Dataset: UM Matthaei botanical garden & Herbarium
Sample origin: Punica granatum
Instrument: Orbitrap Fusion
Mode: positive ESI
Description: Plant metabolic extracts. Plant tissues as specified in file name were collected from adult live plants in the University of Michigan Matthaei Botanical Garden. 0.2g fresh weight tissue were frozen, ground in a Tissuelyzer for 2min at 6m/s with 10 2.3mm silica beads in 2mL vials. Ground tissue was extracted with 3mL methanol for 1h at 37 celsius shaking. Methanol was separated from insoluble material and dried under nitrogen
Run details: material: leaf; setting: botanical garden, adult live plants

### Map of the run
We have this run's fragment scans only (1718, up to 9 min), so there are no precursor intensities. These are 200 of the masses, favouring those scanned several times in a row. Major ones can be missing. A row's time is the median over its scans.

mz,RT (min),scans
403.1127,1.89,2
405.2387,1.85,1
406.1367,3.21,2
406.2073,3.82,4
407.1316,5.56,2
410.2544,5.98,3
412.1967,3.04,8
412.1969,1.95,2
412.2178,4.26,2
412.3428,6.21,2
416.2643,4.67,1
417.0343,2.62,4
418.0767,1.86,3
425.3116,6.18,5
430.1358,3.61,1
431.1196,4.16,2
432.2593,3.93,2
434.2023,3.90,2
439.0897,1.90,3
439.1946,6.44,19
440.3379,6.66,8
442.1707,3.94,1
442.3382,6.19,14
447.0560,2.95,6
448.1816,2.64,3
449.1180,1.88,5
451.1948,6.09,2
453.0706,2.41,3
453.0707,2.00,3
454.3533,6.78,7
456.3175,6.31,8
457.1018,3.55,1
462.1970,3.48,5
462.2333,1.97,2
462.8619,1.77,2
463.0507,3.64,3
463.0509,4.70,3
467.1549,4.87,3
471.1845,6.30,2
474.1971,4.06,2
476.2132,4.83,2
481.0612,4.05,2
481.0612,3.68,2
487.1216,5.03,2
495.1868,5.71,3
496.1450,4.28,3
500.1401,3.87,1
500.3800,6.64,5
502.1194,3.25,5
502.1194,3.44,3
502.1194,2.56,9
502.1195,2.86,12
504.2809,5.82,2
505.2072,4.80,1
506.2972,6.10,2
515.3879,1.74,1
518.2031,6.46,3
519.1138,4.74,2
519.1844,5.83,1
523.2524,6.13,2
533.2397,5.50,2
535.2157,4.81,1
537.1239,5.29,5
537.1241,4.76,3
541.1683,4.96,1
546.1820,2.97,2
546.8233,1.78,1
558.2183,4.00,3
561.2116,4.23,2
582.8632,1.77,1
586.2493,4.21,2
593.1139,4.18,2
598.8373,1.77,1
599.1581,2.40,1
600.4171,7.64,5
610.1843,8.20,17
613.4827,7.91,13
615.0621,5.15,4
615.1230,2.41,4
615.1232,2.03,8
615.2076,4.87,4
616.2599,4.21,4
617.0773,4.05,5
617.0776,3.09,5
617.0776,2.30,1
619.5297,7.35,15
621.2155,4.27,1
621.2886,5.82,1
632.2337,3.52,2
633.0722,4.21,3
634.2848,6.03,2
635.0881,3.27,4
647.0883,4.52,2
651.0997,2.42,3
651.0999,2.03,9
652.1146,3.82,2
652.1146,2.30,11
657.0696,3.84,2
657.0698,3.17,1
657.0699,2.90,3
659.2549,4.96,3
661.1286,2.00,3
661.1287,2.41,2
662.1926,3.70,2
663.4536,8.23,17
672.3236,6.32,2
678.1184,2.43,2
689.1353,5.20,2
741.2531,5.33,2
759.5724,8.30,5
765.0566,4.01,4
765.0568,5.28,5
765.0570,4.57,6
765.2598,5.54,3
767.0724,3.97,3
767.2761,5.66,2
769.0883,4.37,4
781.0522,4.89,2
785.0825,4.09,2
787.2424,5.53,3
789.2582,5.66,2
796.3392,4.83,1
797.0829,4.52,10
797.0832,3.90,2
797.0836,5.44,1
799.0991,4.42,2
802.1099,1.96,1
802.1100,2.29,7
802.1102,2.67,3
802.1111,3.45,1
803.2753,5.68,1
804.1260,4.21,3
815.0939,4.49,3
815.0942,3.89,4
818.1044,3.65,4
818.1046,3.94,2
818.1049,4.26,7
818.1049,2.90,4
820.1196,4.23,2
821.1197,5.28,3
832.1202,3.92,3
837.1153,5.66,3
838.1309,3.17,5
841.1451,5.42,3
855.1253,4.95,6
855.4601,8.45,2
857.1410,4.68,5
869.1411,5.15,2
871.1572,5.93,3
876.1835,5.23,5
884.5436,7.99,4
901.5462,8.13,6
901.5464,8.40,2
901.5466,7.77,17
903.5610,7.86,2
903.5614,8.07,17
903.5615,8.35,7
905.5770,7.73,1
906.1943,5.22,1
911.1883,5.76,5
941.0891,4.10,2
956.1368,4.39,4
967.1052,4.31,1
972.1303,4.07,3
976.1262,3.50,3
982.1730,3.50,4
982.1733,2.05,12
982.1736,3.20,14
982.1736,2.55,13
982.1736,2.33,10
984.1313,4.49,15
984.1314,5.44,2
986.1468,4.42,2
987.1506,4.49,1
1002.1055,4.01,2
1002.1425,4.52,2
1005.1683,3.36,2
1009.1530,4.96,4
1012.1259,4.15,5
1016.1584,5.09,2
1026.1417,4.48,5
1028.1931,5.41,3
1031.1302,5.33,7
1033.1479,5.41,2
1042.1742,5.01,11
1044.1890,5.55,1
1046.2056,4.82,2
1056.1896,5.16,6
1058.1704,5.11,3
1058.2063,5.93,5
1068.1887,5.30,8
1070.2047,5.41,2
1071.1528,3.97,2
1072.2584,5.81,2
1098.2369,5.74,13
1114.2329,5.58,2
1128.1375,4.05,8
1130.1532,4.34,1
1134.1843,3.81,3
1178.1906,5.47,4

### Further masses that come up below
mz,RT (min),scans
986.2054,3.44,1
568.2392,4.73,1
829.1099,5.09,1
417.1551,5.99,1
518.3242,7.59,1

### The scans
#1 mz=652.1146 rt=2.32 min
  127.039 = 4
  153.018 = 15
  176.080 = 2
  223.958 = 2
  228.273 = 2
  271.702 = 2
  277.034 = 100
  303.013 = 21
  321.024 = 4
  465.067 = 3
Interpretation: [M+NH4]+ of Corilagin (C27H22O18); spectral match. O=C(OC1OC2COC(=O)c3cc(O)c(O)c(O)c3-c3c(cc(O)c(O)c3O)C(=O)OC(C2O)C1O)c1cc(O)c(O)c(O)c1 Isomers are not excluded. Class: Phenylpropanoids and polyketides / Tannins.
Annotated peaks:
  m/z 277.034 C13H9O7+
  m/z 321.024 C14H9O9+
  m/z 465.067 C20H17O13+ loss of C7H9NO5

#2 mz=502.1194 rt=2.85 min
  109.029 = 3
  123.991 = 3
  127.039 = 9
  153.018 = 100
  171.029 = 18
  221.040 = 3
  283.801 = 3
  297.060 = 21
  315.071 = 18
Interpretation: Level 2: [3,4,5-trihydroxy-6-(3,4,5-trihydroxybenzoyl)oxyoxan-2-yl]methyl 3,4,5-trihydroxybenzoate | C20H20O14 | [M+NH4]+ | O=C(OCC1OC(OC(=O)c2cc(O)c(O)c(O)c2)C(O)C(O)C1O)c1cc(O)c(O)c(O)c1 Regioisomers cannot be ruled out by MS2.
Annotated peaks:
  m/z 109.029 C6H5O2+
  m/z 153.018 C7H5O4+
  m/z 171.029 C7H7O5+
  m/z 297.060 C13H13O8+
  m/z 315.071 C13H15O9+ loss of C7H9NO5

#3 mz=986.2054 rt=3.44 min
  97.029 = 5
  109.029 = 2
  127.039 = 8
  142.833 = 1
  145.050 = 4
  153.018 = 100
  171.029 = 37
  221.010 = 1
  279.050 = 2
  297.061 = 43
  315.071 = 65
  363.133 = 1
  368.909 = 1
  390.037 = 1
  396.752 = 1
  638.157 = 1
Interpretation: [2M+NH4]+ of C20H20O14; probably O=C(OCC1OC(OC(=O)c2cc(O)c(O)c(O)c2)C(O)C(O)C1O)c1cc(O)c(O)c(O)c1 or a near isomer. Another ion of the same compound would help confirm this.
Annotated peaks:
  m/z 97.029 C5H5O2+
  m/z 145.050 C6H9O4+
  m/z 153.018 C7H5O4+
  m/z 171.029 C7H7O5+
  m/z 297.061 C13H13O8+
  m/z 315.071 C13H15O9+

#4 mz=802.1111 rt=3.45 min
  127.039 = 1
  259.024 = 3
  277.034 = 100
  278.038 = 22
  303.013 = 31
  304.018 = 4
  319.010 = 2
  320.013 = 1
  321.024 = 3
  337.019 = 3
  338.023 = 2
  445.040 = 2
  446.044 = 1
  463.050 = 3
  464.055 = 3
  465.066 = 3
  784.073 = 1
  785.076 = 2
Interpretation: Tentatively Pedunculagin, O=C1OCC2OC(O)C3OC(=O)c4cc(O)c(O)c(O)c4-c4c(cc(O)c(O)c4O)C(=O)OC3C2OC(=O)c2cc(O)c(O)c(O)c2-c2c1cc(O)c(O)c2O or a related isomer (C34H24O22, [M+NH4]+). Likely class: Tannins.
Annotated peaks:
  m/z 277.034 C13H9O7+
Chance of each structure for C34H24O22 [M+NH4]+:
  Pedunculagin, O=C1OCC2OC(O)C3OC(=O)c4cc(O)c(O)c(O)c4-c4c(cc(O)c(O)c4O)C(=O)OC3C2OC(=O)c2cc(O)c(O)c(O)c2-c2c1cc(O)c(O)c2O, p=33%
  O=C1OCC2OC(O)C3OC(=O)c4cc(O)c(O)c(O)c4-c4c(cc(O)c(O)c4O)C(=O)OC2C3OC(=O)c2cc(O)c(O)c(O)c2-c2c1cc(O)c(O)c2O, p=5%
  O=C1OCC2OC3OC(=O)c4cc(O)c(O)c(O)c4-c4c(cc(O)c(O)c4O)C(=O)OC(C3O)C2OC(=O)c2cc(O)c(O)c(O)c2-c2c1cc(O)c(O)c2O, p=5%
  other, p=57%

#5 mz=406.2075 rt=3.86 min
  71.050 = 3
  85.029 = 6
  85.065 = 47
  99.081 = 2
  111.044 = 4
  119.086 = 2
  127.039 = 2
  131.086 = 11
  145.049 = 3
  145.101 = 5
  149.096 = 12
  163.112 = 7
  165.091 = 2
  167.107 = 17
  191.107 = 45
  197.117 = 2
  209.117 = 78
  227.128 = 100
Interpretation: C18H28O9, seen as [M+NH4]+. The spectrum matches 12:4+3O fatty acyl hexoside, C(CC=CCC1C(=O)CCC1CC(=O)O)OC1OC(CO)C(O)C(O)C1O (MSI level 2). A positional isomer or stereoisomer could give the same spectrum.
Annotated peaks:
  m/z 71.050 C4H7O+
  m/z 85.029 C4H5O2+
  m/z 85.065 C5H9O+
  m/z 99.081 C6H11O+
  m/z 111.044 C6H7O2+
  m/z 131.086 C10H11+
  m/z 145.049 C6H9O4+
  m/z 145.101 C11H13+
  m/z 149.096 C10H13O+
  m/z 163.112 C11H15O+
  m/z 165.091 C10H13O2+
  m/z 167.107 C10H15O2+
  m/z 191.107 C12H15O2+
  m/z 197.117 C11H17O3+
  m/z 209.117 C12H17O3+ loss of C6H15NO6
  m/z 227.128 C12H19O4+ loss of C6H13NO5

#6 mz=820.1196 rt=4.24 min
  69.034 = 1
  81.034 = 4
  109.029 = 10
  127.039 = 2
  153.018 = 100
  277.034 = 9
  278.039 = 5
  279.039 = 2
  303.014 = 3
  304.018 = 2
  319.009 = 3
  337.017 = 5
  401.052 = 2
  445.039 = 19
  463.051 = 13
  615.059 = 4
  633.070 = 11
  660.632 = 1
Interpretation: Tentatively Mallorepanin, O=C(OC1OC2COC(=O)c3cc(O)c(O)c(O)c3-c3c(cc(O)c(Oc4c(C(=O)O)cc(O)c(O)c4O)c3O)C(=O)OC(C2O)C1O)c1cc(O)c(O)c(O)c1 or a related isomer (C34H26O23, [M+NH4]+).
Annotated peaks:
  m/z 81.034 C5H5O+
  m/z 109.029 C6H5O2+
  m/z 153.018 C7H5O4+
  m/z 277.034 C13H9O7+
  m/z 445.039 C20H13O12+
  m/z 463.051 C20H15O13+
  m/z 633.070 C27H21O18+ loss of C7H9NO5

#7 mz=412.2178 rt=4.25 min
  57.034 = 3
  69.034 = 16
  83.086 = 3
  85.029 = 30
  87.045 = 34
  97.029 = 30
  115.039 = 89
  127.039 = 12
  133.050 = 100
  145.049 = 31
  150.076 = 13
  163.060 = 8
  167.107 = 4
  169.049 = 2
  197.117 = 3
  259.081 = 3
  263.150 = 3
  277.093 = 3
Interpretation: Tentatively CC(C)=CCCOC1OC(COC2OCC(O)(CO)C2O)C(O)C(O)C1O or a related isomer (C17H30O10, [M+NH4]+). Likely class: Fatty Acyls.
Annotated peaks:
  m/z 69.034 C4H5O+
  m/z 85.029 C4H5O2+
  m/z 87.045 C4H7O2+
  m/z 97.029 C5H5O2+
  m/z 115.039 C5H7O3+
  m/z 133.050 C5H9O4+
  m/z 145.049 C6H9O4+
  m/z 150.076 C5H12NO4+
  m/z 163.060 C6H11O5+
  m/z 167.107 C10H15O2+

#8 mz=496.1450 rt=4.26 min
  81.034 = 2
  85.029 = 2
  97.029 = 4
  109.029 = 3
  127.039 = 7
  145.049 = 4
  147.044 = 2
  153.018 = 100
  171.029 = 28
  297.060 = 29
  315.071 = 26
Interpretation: Tentatively O=C(O)C=Cc1ccc(OC2OC(COC(=O)c3cc(O)c(O)c(O)c3)C(O)C(O)C2O)cc1 or a related isomer (C22H22O12, [M+NH4]+).
Annotated peaks:
  m/z 97.029 C5H5O2+
  m/z 153.018 C7H5O4+
  m/z 171.029 C7H7O5+
  m/z 297.060 C13H13O8+ loss of C9H13NO4
  m/z 315.071 C13H15O9+ loss of C9H11NO3
Chance of each structure for C22H22O12 [M+NH4]+:
  O=C(O)C=Cc1ccc(OC2OC(COC(=O)c3cc(O)c(O)c(O)c3)C(O)C(O)C2O)cc1, p=34%
  other, p=66%

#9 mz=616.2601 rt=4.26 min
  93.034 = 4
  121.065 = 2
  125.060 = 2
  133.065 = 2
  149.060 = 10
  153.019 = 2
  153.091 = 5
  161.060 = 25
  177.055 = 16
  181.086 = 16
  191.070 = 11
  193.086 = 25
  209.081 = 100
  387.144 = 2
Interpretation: Tentatively COc1cc(C=CCO)cc(OC)c1OC(CO)C(O)c1cc(OC)c(OC2OC(CO)C(O)C(O)C2O)c(OC)c1 or a related isomer (C28H38O14, [M+NH4]+).
Annotated peaks:
  m/z 149.060 C9H9O2+
  m/z 153.091 C9H13O2+
  m/z 161.060 C10H9O2+
  m/z 177.055 C10H9O3+
  m/z 181.086 C10H13O3+
  m/z 191.070 C11H11O3+
  m/z 193.086 C11H13O3+
  m/z 209.081 C11H13O4+
Chance of each structure for C28H38O14 [M+NH4]+:
  COc1cc(C=CCO)cc(OC)c1OC(CO)C(O)c1cc(OC)c(OC2OC(CO)C(O)C(O)C2O)c(OC)c1, p=11%
  COc1cc(C(O)C(COC2OC(CO)C(O)C(O)C2O)Oc2c(OC)cc(C=CCO)cc2OC)cc(OC)c1O, p=9%
  COc1cc(C(O)C(CO)Oc2c(OC)cc(C=CCOC3OC(CO)C(O)C(O)C3O)cc2OC)cc(OC)c1O, p=4%
  COc1cc(C(O)C(COC2C(O)OC(CO)C(O)C2O)Oc2c(OC)cc(C=CCO)cc2OC)cc(OC)c1O, p=3%
  other, p=73%

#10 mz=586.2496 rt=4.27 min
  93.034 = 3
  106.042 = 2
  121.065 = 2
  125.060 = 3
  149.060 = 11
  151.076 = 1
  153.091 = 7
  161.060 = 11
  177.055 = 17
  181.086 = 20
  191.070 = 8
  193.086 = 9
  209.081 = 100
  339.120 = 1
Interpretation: Tentatively Citrusin B, COc1cc(C(O)C(CO)Oc2c(OC)cc(C=CCO)cc2OC)ccc1OC1OC(CO)C(O)C(O)C1O or a related isomer (C27H36O13, [M+NH4]+).
Annotated peaks:
  m/z 149.060 C9H9O2+
  m/z 153.091 C9H13O2+
  m/z 161.060 C10H9O2+
  m/z 177.055 C10H9O3+
  m/z 181.086 C10H13O3+
  m/z 191.070 C11H11O3+
  m/z 193.086 C11H13O3+
  m/z 209.081 C11H13O4+
Chance of each structure for C27H36O13 [M+NH4]+:
  Citrusin B, COc1cc(C(O)C(CO)Oc2c(OC)cc(C=CCO)cc2OC)ccc1OC1OC(CO)C(O)C(O)C1O, p=30%
  Guaiacylglycerol beta-sinapyl ether 7-O-glucoside, COc1cc(C(OC2OC(CO)C(O)C(O)C2O)C(CO)Oc2c(OC)cc(C=CCO)cc2OC)ccc1O, p=11%
  COc1cc(C(O)C(CO)Oc2c(OC)cc(C=CCOC3OC(CO)C(O)C(O)C3O)cc2OC)ccc1O, p=3%
  other, p=56%

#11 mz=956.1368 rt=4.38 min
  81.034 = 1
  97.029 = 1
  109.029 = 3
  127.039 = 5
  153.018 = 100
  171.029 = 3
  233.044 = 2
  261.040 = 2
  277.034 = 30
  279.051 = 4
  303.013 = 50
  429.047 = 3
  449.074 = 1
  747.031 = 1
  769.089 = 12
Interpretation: Tentatively Tellimagrandin II, O=C(OC1OC2COC(=O)c3cc(O)c(O)c(O)c3-c3c(cc(O)c(O)c3O)C(=O)OC2C(OC(=O)c2cc(O)c(O)c(O)c2)C1OC(=O)c1cc(O)c(O)c(O)c1)c1cc(O)c(O)c(O)c1 or a related isomer (C41H30O26, [M+NH4]+). Likely class: Tannins.
Annotated peaks:
  m/z 153.018 C7H5O4+
  m/z 277.034 C13H9O7+
  m/z 769.089 C34H25O21+ loss of C7H9NO5
Chance of each structure for C41H30O26 [M+NH4]+:
  Tellimagrandin II, O=C(OC1OC2COC(=O)c3cc(O)c(O)c(O)c3-c3c(cc(O)c(O)c3O)C(=O)OC2C(OC(=O)c2cc(O)c(O)c(O)c2)C1OC(=O)c1cc(O)c(O)c(O)c1)c1cc(O)c(O)c(O)c1, p=33%
  Nupharin A, O=C(OCC1OC(OC(=O)c2cc(O)c(O)c(O)c2)C(OC(=O)c2cc(O)c(O)c(O)c2)C2OC(=O)c3cc(O)c(O)c(O)c3-c3c(cc(O)c(O)c3O)C(=O)OC12)c1cc(O)c(O)c(O)c1, p=17%
  Punicafolin, O=C(OC1OC2COC(=O)c3cc(O)c(O)c(O)c3-c3c(cc(O)c(O)c3O)C(=O)OC(C2OC(=O)c2cc(O)c(O)c(O)c2)C1OC(=O)c1cc(O)c(O)c(O)c1)c1cc(O)c(O)c(O)c1, p=5%
  O=C1C(O)=CC2C(=O)OC3C(OC(=O)c4cc(O)c(O)c(O)c4)OC(COC(=O)c4cc(O)c(O)c(O)c4)C(OC(=O)c4cc(O)c(O)c(O)c4C2=C1O)C3OC(=O)c1cc(O)c(O)c(O)c1, p=4%
  other, p=41%

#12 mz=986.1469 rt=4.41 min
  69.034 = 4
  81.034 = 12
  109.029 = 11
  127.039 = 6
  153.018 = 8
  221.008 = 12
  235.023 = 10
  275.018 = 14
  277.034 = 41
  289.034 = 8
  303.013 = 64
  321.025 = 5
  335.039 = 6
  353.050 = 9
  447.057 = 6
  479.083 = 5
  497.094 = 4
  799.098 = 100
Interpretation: Tentatively COC(=O)CC1C(=O)OC2C3COC(=O)c4cc(O)c(O)c(O)c4-c4c(cc(O)c(O)c4O)C(=O)OC2C(OC(=O)c2cc(O)c(O)c4c2C1C(O)C(=O)O4)C(OC(=O)c1cc(O)c(O)c(O)c1)O3 or a related isomer (C42H32O27, [M+NH4]+). Likely class: Tannins.
Annotated peaks:
  m/z 69.034 C4H5O+
  m/z 81.034 C5H5O+
  m/z 109.029 C6H5O2+
  m/z 153.018 C7H5O4+
  m/z 235.023 C11H7O6+
  m/z 275.018 C13H7O7+
  m/z 277.034 C13H9O7+
  m/z 289.034 C14H9O7+
  m/z 321.025 C14H9O9+
  m/z 335.039 C15H11O9+
  m/z 353.050 C15H13O10+
  m/z 447.057 C20H15O12+
  m/z 479.083 C21H19O13+
  m/z 799.098 C35H27O22+ loss of C7H9NO5
Chance of each structure for C42H32O27 [M+NH4]+:
  COC(=O)CC1C(=O)OC2C3COC(=O)c4cc(O)c(O)c(O)c4-c4c(cc(O)c(O)c4O)C(=O)OC2C(OC(=O)c2cc(O)c(O)c4c2C1C(O)C(=O)O4)C(OC(=O)c1cc(O)c(O)c(O)c1)O3, p=32%
  C=C1OC(C(=O)O)C(C(=CC(=O)O)C(=O)OC2C3COC(=O)c4cc(O)c(O)c(O)c4-c4c(cc(O)c(O)c4O)C(=O)OC2C(O)C(OC(=O)c2cc(O)c(O)c(O)c2)O3)c2c1cc(O)c(O)c2O, p=6%
  O=COCC1C(=O)OC2C3COC(=O)c4cc(O)c(O)c(O)c4-c4c(cc(O)c(O)c4O)C(=O)COC2C(OC(=O)c2cc(O)c(O)c4c2C1C(O)C(=O)O4)C(OC(=O)c1cc(O)c(O)c(O)c1)O3, p=4%
  other, p=58%

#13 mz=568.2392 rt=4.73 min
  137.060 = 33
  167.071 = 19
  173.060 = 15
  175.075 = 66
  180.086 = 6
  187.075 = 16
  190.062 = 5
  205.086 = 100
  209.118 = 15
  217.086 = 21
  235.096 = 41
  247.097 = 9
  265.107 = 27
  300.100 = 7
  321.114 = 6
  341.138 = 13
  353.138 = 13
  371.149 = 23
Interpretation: Tentatively Isoeucommin A, COc1cc(C2OCC3C(c4cc(OC)c(O)c(OC)c4)OCC23)ccc1OC1OC(CO)C(O)C(O)C1O or a related isomer (C27H34O12, [M+NH4]+). Likely class: Lignan glycosides.
Annotated peaks:
  m/z 137.060 C8H9O2+
  m/z 167.071 C9H11O3+
  m/z 173.060 C11H9O2+
  m/z 175.075 C11H11O2+
  m/z 180.086 C6H14NO5+
  m/z 187.075 C12H11O2+
  m/z 205.086 C12H13O3+
  m/z 209.118 C12H17O3+
  m/z 217.086 C13H13O3+
  m/z 235.096 C13H15O4+
  m/z 247.097 C14H15O4+
  m/z 265.107 C14H17O5+
  m/z 341.138 C20H21O5+
  m/z 371.149 C21H23O6+ loss of C6H15NO6
Chance of each structure for C27H34O12 [M+NH4]+:
  Isoeucommin A, COc1cc(C2OCC3C(c4cc(OC)c(O)c(OC)c4)OCC23)ccc1OC1OC(CO)C(O)C(O)C1O, p=26%
  Eucommin A, COc1cc(C2OCC3C(c4cc(OC)c(OC5OC(CO)C(O)C(O)C5O)c(OC)c4)OCC23)ccc1O, p=11%
  other, p=63%

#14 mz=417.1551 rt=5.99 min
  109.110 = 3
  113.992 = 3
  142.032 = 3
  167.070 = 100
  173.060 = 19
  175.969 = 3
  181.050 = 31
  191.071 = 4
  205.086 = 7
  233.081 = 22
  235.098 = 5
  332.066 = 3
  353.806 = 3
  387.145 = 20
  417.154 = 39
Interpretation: [M+H-H2O]+ of C22H26O9; best candidate, uncertain: Ciwujiatone, COc1cc(C(=O)C2COC(c3cc(OC)c(O)c(OC)c3)C2CO)cc(OC)c1O. Likely class: Furanoid lignans.
Annotated peaks:
  m/z 167.070 C9H11O3+
  m/z 173.060 C11H9O2+
  m/z 181.050 C9H9O4+
  m/z 205.086 C12H13O3+
  m/z 233.081 C13H13O4+ loss of C9H12O4
  m/z 235.098 C13H15O4+ loss of C9H10O4
  m/z 387.145 C21H23O7+ loss of CH2O
  m/z 417.154 C22H25O8+ (precursor)
Chance of each structure for C22H26O9 [M+H-H2O]+:
  Ciwujiatone, COc1cc(C(=O)C2COC(c3cc(OC)c(O)c(OC)c3)C2CO)cc(OC)c1O, p=59%
  COc1cc(C2OCC3C2COC3(O)c2cc(OC)c(O)c(OC)c2)cc(OC)c1O (in silico), p=3%
  other, p=38%

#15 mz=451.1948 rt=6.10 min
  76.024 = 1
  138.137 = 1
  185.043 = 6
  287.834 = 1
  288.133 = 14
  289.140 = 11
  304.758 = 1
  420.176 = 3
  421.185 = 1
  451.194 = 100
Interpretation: Tentatively CCCCOCC=Cc1cc(OC)c(OC2OC(CO)C(O)C(O)C2O)c(OC)c1 or a related isomer (C21H32O9, [M+Na]+). Likely class: Organooxygen compounds.
Annotated peaks:
  m/z 185.043 C6H10NaO5+
  m/z 288.133 C15H21NaO4+•
  m/z 289.140 C15H22NaO4+ loss of C6H10O5
  m/z 420.176 C20H29NaO8+•
  m/z 421.185 C20H30NaO8+ loss of CH2O
  m/z 451.194 C21H32NaO9+ (precursor)

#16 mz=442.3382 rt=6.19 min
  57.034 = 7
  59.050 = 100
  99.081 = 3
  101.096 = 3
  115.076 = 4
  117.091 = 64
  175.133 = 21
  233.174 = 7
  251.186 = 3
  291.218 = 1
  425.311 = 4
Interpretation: [M+NH4]+ of C21H44O8, probably PPG (7), CC(O)COC(C)COC(C)COC(C)COC(C)COC(C)COC(C)CO.
Annotated peaks:
  m/z 57.034 C3H5O+
  m/z 59.050 C3H7O+
  m/z 115.076 C6H11O2+
  m/z 117.091 C6H13O2+
  m/z 175.133 C9H19O3+
  m/z 233.174 C12H25O4+
  m/z 425.311 C21H45O8+ loss of NH3
Chance of each structure for C21H44O8 [M+NH4]+:
  PPG (7), CC(O)COC(C)COC(C)COC(C)COC(C)COC(C)COC(C)CO, p=86%
  CC(O)COCC(C)OCC(C)OCC(C)OCC(C)OCC(C)OCC(C)O, p=3%
  other, p=11%

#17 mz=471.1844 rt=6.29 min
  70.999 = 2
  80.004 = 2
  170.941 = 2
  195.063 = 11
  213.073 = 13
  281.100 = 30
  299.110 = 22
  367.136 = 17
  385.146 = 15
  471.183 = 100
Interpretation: [M+Na]+ of C20H32O11, probably CC(O)CC(=O)OC(C)CC(=O)OC(C)CC(=O)OC(C)CC(=O)OC(C)CC(=O)O. Likely class: Carboxylic acids and derivatives.
Annotated peaks:
  m/z 195.063 C8H12NaO4+
  m/z 213.073 C8H14NaO5+
  m/z 281.100 C12H18NaO6+ loss of C8H14O5
  m/z 299.110 C12H20NaO7+ loss of C8H12O4
  m/z 367.136 C16H24NaO8+ loss of C4H8O3
  m/z 385.146 C16H26NaO9+ loss of C4H6O2
  m/z 471.183 C20H32NaO11+ (precursor)
Chance of each structure for C20H32O11 [M+Na]+:
  CC(O)CC(=O)OC(C)CC(=O)OC(C)CC(=O)OC(C)CC(=O)OC(C)CC(=O)O, p=78%
  other, p=22%

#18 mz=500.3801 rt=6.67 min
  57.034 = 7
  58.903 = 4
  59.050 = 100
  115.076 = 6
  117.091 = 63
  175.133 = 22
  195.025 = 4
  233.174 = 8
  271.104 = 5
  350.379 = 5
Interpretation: [M+NH4]+ of C24H50O9, probably PPG (8), CC(O)COC(C)COC(C)COC(C)COC(C)COC(C)COC(C)COC(C)CO. Likely class: Organooxygen compounds.
Annotated peaks:
  m/z 57.034 C3H5O+
  m/z 59.050 C3H7O+
  m/z 115.076 C6H11O2+
  m/z 117.091 C6H13O2+
  m/z 175.133 C9H19O3+
  m/z 233.174 C12H25O4+
  m/z 271.104 C9H19O9+
Chance of each structure for C24H50O9 [M+NH4]+:
  PPG (8), CC(O)COC(C)COC(C)COC(C)COC(C)COC(C)COC(C)COC(C)CO, p=72%
  CC(O)COC(C)COC(C)COC(C)COCC(C)OCC(C)OCC(C)OCC(C)O, p=6%
  other, p=22%

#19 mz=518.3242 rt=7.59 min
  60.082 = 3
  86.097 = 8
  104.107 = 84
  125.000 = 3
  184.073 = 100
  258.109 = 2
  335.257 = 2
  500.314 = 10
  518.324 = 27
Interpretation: LPC 18:3, C26H48NO7P, [M+H]+; lysophosphatidylcholine by its class-specific fragments. The chain is known only by its carbons and double bonds.
Annotated peaks:
  m/z 86.097 C5H12N+
  m/z 104.107 C5H14NO+
  m/z 184.073 C5H15NO4P+
  m/z 500.314 C26H47NO6P+ loss of H2O
  m/z 518.324 C26H49NO7P+ (precursor)

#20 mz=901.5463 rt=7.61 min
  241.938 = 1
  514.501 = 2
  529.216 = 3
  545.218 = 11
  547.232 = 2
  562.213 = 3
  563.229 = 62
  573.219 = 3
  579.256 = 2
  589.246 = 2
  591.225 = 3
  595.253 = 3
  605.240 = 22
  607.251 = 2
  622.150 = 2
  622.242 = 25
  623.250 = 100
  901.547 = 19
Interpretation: Tentatively C=CC1=C(C)C2=NC1=CC1=NC(=C(CC)C1=CO)C=c1[nH]c3c(c1C)C(=O)C(O)(C(=O)OC)C=3C1=NC(=C2)C(C)C1CCC(=O)OCC=C(C)CCCC(C)CCCC(C)CCCC(C)C or a related isomer (C55H72N4O7, [M+H]+).
Annotated peaks:
  m/z 545.218 C33H29N4O4+
  m/z 563.229 C33H31N4O5+
  m/z 605.240 C35H33N4O6+
  m/z 622.242 C35H34N4O7+•
  m/z 623.250 C35H35N4O7+
  m/z 901.547 C55H73N4O7+ (precursor)

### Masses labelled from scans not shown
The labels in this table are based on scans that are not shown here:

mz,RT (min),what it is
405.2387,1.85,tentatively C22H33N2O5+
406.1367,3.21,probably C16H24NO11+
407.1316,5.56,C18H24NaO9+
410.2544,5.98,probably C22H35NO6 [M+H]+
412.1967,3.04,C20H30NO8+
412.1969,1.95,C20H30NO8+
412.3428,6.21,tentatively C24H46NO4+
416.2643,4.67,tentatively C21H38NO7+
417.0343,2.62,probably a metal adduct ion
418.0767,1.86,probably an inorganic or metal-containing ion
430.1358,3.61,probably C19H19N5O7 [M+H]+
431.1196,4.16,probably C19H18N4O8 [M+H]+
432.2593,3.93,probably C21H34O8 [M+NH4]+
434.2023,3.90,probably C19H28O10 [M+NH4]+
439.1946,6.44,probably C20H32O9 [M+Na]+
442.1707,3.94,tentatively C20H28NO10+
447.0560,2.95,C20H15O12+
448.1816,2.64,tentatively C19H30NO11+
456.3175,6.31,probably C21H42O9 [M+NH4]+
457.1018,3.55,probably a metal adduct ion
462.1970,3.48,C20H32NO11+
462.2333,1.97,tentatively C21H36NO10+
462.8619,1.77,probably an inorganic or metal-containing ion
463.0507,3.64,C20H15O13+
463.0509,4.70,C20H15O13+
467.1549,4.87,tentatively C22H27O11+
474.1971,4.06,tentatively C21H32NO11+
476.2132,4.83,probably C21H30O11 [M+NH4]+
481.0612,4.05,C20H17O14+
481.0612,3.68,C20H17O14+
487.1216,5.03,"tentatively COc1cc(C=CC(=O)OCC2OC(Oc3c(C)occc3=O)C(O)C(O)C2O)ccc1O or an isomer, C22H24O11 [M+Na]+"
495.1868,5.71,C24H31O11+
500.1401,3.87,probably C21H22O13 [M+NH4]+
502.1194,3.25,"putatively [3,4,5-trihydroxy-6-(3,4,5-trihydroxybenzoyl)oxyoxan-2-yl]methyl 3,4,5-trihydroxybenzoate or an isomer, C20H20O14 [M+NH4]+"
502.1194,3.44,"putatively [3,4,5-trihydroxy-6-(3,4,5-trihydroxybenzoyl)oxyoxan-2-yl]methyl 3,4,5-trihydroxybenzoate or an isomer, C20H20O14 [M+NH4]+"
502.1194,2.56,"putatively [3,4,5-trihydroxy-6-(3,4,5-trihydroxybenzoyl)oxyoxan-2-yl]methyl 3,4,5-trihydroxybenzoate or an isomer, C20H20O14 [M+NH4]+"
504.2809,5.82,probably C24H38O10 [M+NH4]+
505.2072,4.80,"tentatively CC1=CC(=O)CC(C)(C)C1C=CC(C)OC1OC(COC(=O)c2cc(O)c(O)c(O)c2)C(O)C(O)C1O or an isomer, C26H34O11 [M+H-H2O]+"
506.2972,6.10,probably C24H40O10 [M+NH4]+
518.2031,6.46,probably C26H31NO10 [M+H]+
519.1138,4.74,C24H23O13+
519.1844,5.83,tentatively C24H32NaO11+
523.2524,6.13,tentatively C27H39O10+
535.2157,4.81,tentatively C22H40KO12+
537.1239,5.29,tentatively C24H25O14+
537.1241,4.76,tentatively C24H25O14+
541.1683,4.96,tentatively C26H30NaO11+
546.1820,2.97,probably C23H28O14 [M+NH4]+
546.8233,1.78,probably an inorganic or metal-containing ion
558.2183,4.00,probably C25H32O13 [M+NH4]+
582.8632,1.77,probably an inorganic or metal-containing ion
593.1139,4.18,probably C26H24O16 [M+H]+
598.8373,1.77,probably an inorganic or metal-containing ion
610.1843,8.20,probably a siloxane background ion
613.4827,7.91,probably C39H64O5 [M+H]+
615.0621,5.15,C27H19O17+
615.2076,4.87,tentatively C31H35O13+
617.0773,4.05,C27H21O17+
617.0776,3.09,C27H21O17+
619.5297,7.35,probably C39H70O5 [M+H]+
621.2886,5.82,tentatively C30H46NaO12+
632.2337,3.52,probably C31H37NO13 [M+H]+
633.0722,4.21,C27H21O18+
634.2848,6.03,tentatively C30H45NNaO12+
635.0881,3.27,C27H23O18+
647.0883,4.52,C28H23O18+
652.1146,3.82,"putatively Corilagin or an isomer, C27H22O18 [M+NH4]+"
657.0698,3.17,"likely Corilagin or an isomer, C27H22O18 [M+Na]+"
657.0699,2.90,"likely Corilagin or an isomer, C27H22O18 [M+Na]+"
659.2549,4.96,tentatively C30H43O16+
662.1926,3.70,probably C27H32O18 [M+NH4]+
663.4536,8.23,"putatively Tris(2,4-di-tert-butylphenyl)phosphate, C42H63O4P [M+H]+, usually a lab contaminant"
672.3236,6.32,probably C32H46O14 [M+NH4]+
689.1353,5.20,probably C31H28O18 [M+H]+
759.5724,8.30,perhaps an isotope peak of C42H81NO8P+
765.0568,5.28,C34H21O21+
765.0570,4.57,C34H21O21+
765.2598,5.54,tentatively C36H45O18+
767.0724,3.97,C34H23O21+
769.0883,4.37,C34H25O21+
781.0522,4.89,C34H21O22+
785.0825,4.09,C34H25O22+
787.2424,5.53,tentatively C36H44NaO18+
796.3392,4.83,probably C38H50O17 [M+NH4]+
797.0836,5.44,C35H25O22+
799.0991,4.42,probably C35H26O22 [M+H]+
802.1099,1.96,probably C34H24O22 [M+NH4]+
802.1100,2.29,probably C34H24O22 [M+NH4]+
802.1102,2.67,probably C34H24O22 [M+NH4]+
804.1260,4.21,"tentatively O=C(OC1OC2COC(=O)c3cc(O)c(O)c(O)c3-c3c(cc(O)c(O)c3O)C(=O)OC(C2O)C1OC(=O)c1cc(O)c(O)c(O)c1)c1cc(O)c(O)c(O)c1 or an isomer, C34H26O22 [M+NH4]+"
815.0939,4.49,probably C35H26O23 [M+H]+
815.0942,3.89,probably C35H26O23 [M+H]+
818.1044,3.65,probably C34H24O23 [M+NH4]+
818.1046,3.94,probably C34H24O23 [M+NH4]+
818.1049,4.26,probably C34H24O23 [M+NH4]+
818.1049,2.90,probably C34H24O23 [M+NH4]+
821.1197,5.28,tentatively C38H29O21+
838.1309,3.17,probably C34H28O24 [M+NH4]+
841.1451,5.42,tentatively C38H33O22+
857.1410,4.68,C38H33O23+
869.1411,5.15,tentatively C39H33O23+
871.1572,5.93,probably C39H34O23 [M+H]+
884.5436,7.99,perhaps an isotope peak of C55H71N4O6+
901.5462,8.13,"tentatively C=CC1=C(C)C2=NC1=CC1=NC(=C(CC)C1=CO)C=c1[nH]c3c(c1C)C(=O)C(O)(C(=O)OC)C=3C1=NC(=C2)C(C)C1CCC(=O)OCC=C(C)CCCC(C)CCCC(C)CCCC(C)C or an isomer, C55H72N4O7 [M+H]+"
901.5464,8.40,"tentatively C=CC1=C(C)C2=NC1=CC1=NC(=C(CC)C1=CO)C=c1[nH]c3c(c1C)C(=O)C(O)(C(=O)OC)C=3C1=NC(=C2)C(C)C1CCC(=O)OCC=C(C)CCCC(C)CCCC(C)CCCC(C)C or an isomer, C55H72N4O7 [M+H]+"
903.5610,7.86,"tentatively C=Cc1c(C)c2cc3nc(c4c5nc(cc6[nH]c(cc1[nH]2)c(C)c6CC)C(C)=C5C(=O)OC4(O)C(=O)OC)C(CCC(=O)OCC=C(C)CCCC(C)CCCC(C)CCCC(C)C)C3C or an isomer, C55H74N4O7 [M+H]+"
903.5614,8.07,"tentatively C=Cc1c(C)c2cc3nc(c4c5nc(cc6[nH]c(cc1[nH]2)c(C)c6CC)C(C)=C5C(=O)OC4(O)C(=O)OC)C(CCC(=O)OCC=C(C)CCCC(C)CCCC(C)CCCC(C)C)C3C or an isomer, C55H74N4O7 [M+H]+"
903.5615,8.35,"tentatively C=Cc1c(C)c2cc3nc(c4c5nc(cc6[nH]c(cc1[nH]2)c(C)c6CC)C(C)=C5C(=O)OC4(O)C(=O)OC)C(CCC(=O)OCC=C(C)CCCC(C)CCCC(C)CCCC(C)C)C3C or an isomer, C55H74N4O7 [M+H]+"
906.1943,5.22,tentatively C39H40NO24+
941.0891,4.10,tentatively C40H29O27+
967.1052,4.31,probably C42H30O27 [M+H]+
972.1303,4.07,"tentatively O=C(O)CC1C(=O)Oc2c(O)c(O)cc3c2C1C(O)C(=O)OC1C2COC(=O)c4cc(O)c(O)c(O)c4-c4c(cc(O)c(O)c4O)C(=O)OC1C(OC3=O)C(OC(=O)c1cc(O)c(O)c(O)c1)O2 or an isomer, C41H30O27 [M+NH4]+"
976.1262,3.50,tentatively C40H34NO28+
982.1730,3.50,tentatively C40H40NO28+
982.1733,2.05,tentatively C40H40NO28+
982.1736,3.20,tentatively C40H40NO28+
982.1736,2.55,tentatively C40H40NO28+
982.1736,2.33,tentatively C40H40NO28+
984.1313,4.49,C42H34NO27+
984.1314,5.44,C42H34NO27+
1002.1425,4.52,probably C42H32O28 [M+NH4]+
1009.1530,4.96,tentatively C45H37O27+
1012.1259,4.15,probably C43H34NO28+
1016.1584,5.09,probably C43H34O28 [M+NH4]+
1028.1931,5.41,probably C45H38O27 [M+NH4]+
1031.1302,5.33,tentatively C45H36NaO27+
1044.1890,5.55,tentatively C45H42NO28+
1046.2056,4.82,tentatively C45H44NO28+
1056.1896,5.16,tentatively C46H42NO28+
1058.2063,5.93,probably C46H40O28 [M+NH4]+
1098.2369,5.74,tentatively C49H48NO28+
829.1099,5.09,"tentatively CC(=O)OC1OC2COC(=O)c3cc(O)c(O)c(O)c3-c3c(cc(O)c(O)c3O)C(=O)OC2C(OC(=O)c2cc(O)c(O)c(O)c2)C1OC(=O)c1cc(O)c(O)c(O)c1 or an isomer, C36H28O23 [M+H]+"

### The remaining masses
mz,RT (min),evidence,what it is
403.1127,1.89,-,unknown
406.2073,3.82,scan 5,"putatively 12:4+3O fatty acyl hexoside or an isomer, C18H28O9 [M+NH4]+"
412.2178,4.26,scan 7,"tentatively CC(C)=CCCOC1OC(COC2OCC(O)(CO)C2O)C(O)C(O)C1O or an isomer, C17H30O10 [M+NH4]+"
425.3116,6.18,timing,"probably [M+H]+ of the molecule that gives 442.3382 (likely PPG (7)), usually a lab contaminant"
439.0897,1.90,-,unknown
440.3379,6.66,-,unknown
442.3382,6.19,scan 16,"likely PPG (7), C21H44O8 [M+NH4]+, usually a lab contaminant"
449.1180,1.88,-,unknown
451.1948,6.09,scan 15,"tentatively CCCCOCC=Cc1cc(OC)c(OC2OC(CO)C(O)C(O)C2O)c(OC)c1 or an isomer, C21H32O9 [M+Na]+"
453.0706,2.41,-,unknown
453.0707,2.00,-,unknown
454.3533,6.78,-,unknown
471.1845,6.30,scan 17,"likely CC(O)CC(=O)OC(C)CC(=O)OC(C)CC(=O)OC(C)CC(=O)OC(C)CC(=O)O, C20H32O11 [M+Na]+"
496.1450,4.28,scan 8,"tentatively O=C(O)C=Cc1ccc(OC2OC(COC(=O)c3cc(O)c(O)c(O)c3)C(O)C(O)C2O)cc1 or an isomer, C22H22O12 [M+NH4]+"
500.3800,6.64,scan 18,"likely PPG (8), C24H50O9 [M+NH4]+, usually a lab contaminant"
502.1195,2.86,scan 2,"putatively [3,4,5-trihydroxy-6-(3,4,5-trihydroxybenzoyl)oxyoxan-2-yl]methyl 3,4,5-trihydroxybenzoate or an isomer, C20H20O14 [M+NH4]+"
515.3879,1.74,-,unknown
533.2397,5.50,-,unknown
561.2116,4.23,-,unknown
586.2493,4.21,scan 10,"tentatively Citrusin B or an isomer, C27H36O13 [M+NH4]+"
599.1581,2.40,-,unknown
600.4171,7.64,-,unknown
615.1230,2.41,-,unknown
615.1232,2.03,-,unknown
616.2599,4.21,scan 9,"tentatively COc1cc(C=CCO)cc(OC)c1OC(CO)C(O)c1cc(OC)c(OC2OC(CO)C(O)C(O)C2O)c(OC)c1 or an isomer, C28H38O14 [M+NH4]+"
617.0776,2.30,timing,probably [M+H-H2O]+ of the molecule that gives 652.1146 (putatively Corilagin or an isomer)
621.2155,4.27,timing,probably [M+Na]+ of the molecule that gives 616.2599 (C28H38O14)
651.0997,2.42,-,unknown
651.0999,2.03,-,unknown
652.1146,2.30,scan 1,"putatively Corilagin or an isomer, C27H22O18 [M+NH4]+"
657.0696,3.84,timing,probably [M+Na]+ of the molecule that gives 652.1146 (putatively Corilagin or an isomer)
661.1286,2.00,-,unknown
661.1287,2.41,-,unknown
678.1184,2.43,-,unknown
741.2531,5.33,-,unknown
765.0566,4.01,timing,probably [M+H-2H2O]+ of the molecule that gives 818.1046 (C34H24O23)
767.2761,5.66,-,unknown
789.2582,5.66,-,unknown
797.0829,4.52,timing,probably [M+H-H2O]+ of the molecule that gives 815.0939 (C35H26O23)
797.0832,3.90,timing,probably [M+H-H2O]+ of the molecule that gives 815.0942 (C35H26O23)
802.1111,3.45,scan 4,"tentatively Pedunculagin or an isomer, C34H24O22 [M+NH4]+"
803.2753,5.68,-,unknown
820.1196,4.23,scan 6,"tentatively Mallorepanin or an isomer, C34H26O23 [M+NH4]+"
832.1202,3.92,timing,probably [M+NH4]+ of the molecule that gives 815.0942 (C35H26O23)
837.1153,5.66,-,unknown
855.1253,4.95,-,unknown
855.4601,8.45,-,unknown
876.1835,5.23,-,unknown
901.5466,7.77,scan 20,"tentatively C=CC1=C(C)C2=NC1=CC1=NC(=C(CC)C1=CO)C=c1[nH]c3c(c1C)C(=O)C(O)(C(=O)OC)C=3C1=NC(=C2)C(C)C1CCC(=O)OCC=C(C)CCCC(C)CCCC(C)CCCC(C)C or an isomer, C55H72N4O7 [M+H]+"
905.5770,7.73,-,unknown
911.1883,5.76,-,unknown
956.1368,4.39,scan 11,"tentatively Tellimagrandin II or an isomer, C41H30O26 [M+NH4]+"
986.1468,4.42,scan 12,"tentatively COC(=O)CC1C(=O)OC2C3COC(=O)c4cc(O)c(O)c(O)c4-c4c(cc(O)c(O)c4O)C(=O)OC2C(OC(=O)c2cc(O)c(O)c4c2C1C(O)C(=O)O4)C(OC(=O)c1cc(O)c(O)c(O)c1)O3 or an isomer, C42H32O27 [M+NH4]+"
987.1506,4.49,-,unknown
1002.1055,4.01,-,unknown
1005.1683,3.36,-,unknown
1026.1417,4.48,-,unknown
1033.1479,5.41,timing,probably [M+Na]+ of the molecule that gives 1028.1931 (C45H38O27)
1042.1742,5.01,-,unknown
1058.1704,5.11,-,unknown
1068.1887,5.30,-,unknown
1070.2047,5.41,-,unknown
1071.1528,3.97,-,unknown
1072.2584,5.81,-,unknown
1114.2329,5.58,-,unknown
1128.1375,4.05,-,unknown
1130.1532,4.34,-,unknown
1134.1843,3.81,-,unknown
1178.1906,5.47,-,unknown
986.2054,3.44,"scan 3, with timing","likely O=C(OCC1OC(OC(=O)c2cc(O)c(O)c(O)c2)C(O)C(O)C1O)c1cc(O)c(O)c(O)c1 or an isomer, C20H20O14 [2M+NH4]+, though it may just be [2M+NH4]+ of the molecule that gives 502.1194 (C20H20O14)"
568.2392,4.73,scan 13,"tentatively Isoeucommin A or an isomer, C27H34O12 [M+NH4]+"
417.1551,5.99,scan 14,"tentatively Ciwujiatone, C22H26O9 [M+H-H2O]+"
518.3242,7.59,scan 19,"LPC 18:3, C26H48NO7P [M+H]+"

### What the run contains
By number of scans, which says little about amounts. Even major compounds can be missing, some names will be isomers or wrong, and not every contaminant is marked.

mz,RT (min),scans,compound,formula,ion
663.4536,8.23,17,"putatively Tris(2,4-di-tert-butylphenyl)phosphate, usually a lab contaminant",C42H63O4P,[M+H]+
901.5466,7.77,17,tentatively C=CC1=C(C)C2=NC1=CC1=NC(=C(CC)C1=CO)C=c1[nH]c3c(c1C)C(=O)C(O)(C(=O)OC)C=3C1=NC(=C2)C(C)C1CCC(=O)OCC=C(C)CCCC(C)CCCC(C)CCCC(C)C or an isomer,C55H72N4O7,[M+H]+
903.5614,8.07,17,tentatively C=Cc1c(C)c2cc3nc(c4c5nc(cc6[nH]c(cc1[nH]2)c(C)c6CC)C(C)=C5C(=O)OC4(O)C(=O)OC)C(CCC(=O)OCC=C(C)CCCC(C)CCCC(C)CCCC(C)C)C3C or an isomer,C55H74N4O7,[M+H]+
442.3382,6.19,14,"likely PPG (7), usually a lab contaminant",C21H44O8,[M+NH4]+
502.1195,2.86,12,"putatively [3,4,5-trihydroxy-6-(3,4,5-trihydroxybenzoyl)oxyoxan-2-yl]methyl 3,4,5-trihydroxybenzoate or an isomer",C20H20O14,[M+NH4]+
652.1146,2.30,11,putatively Corilagin or an isomer,C27H22O18,[M+NH4]+
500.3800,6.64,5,"likely PPG (8), usually a lab contaminant",C24H50O9,[M+NH4]+
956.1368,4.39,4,tentatively Tellimagrandin II or an isomer,C41H30O26,[M+NH4]+
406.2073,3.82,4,putatively 12:4+3O fatty acyl hexoside or an isomer,C18H28O9,[M+NH4]+
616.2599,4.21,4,tentatively COc1cc(C=CCO)cc(OC)c1OC(CO)C(O)c1cc(OC)c(OC2OC(CO)C(O)C(O)C2O)c(OC)c1 or an isomer,C28H38O14,[M+NH4]+
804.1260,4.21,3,tentatively O=C(OC1OC2COC(=O)c3cc(O)c(O)c(O)c3-c3c(cc(O)c(O)c3O)C(=O)OC(C2O)C1OC(=O)c1cc(O)c(O)c(O)c1)c1cc(O)c(O)c(O)c1 or an isomer,C34H26O22,[M+NH4]+
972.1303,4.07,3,tentatively O=C(O)CC1C(=O)Oc2c(O)c(O)cc3c2C1C(O)C(=O)OC1C2COC(=O)c4cc(O)c(O)c(O)c4-c4c(cc(O)c(O)c4O)C(=O)OC1C(OC3=O)C(OC(=O)c1cc(O)c(O)c(O)c1)O2 or an isomer,C41H30O27,[M+NH4]+
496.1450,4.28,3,tentatively O=C(O)C=Cc1ccc(OC2OC(COC(=O)c3cc(O)c(O)c(O)c3)C(O)C(O)C2O)cc1 or an isomer,C22H22O12,[M+NH4]+
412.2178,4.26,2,tentatively CC(C)=CCCOC1OC(COC2OCC(O)(CO)C2O)C(O)C(O)C1O or an isomer,C17H30O10,[M+NH4]+
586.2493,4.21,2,tentatively Citrusin B or an isomer,C27H36O13,[M+NH4]+
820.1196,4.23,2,tentatively Mallorepanin or an isomer,C34H26O23,[M+NH4]+
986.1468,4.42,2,tentatively COC(=O)CC1C(=O)OC2C3COC(=O)c4cc(O)c(O)c(O)c4-c4c(cc(O)c(O)c4O)C(=O)OC2C(OC(=O)c2cc(O)c(O)c4c2C1C(O)C(=O)O4)C(OC(=O)c1cc(O)c(O)c(O)c1)O3 or an isomer,C42H32O27,[M+NH4]+
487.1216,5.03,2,tentatively COc1cc(C=CC(=O)OCC2OC(Oc3c(C)occc3=O)C(O)C(O)C2O)ccc1O or an isomer,C22H24O11,[M+Na]+
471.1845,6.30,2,likely CC(O)CC(=O)OC(C)CC(=O)OC(C)CC(=O)OC(C)CC(=O)OC(C)CC(=O)O,C20H32O11,[M+Na]+
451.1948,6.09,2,tentatively CCCCOCC=Cc1cc(OC)c(OC2OC(CO)C(O)C(O)C2O)c(OC)c1 or an isomer,C21H32O9,[M+Na]+
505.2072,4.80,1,tentatively CC1=CC(=O)CC(C)(C)C1C=CC(C)OC1OC(COC(=O)c2cc(O)c(O)c(O)c2)C(O)C(O)C1O or an isomer,C26H34O11,[M+H-H2O]+
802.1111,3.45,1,tentatively Pedunculagin or an isomer,C34H24O22,[M+NH4]+
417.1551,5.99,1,tentatively Ciwujiatone,C22H26O9,[M+H-H2O]+
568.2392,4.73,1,tentatively Isoeucommin A or an isomer,C27H34O12,[M+NH4]+
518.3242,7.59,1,LPC 18:3,C26H48NO7P,[M+H]+
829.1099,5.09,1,tentatively CC(=O)OC1OC2COC(=O)c3cc(O)c(O)c(O)c3-c3c(cc(O)c(O)c3O)C(=O)OC2C(OC(=O)c2cc(O)c(O)c(O)c2)C1OC(=O)c1cc(O)c(O)c(O)c1 or an isomer,C36H28O23,[M+H]+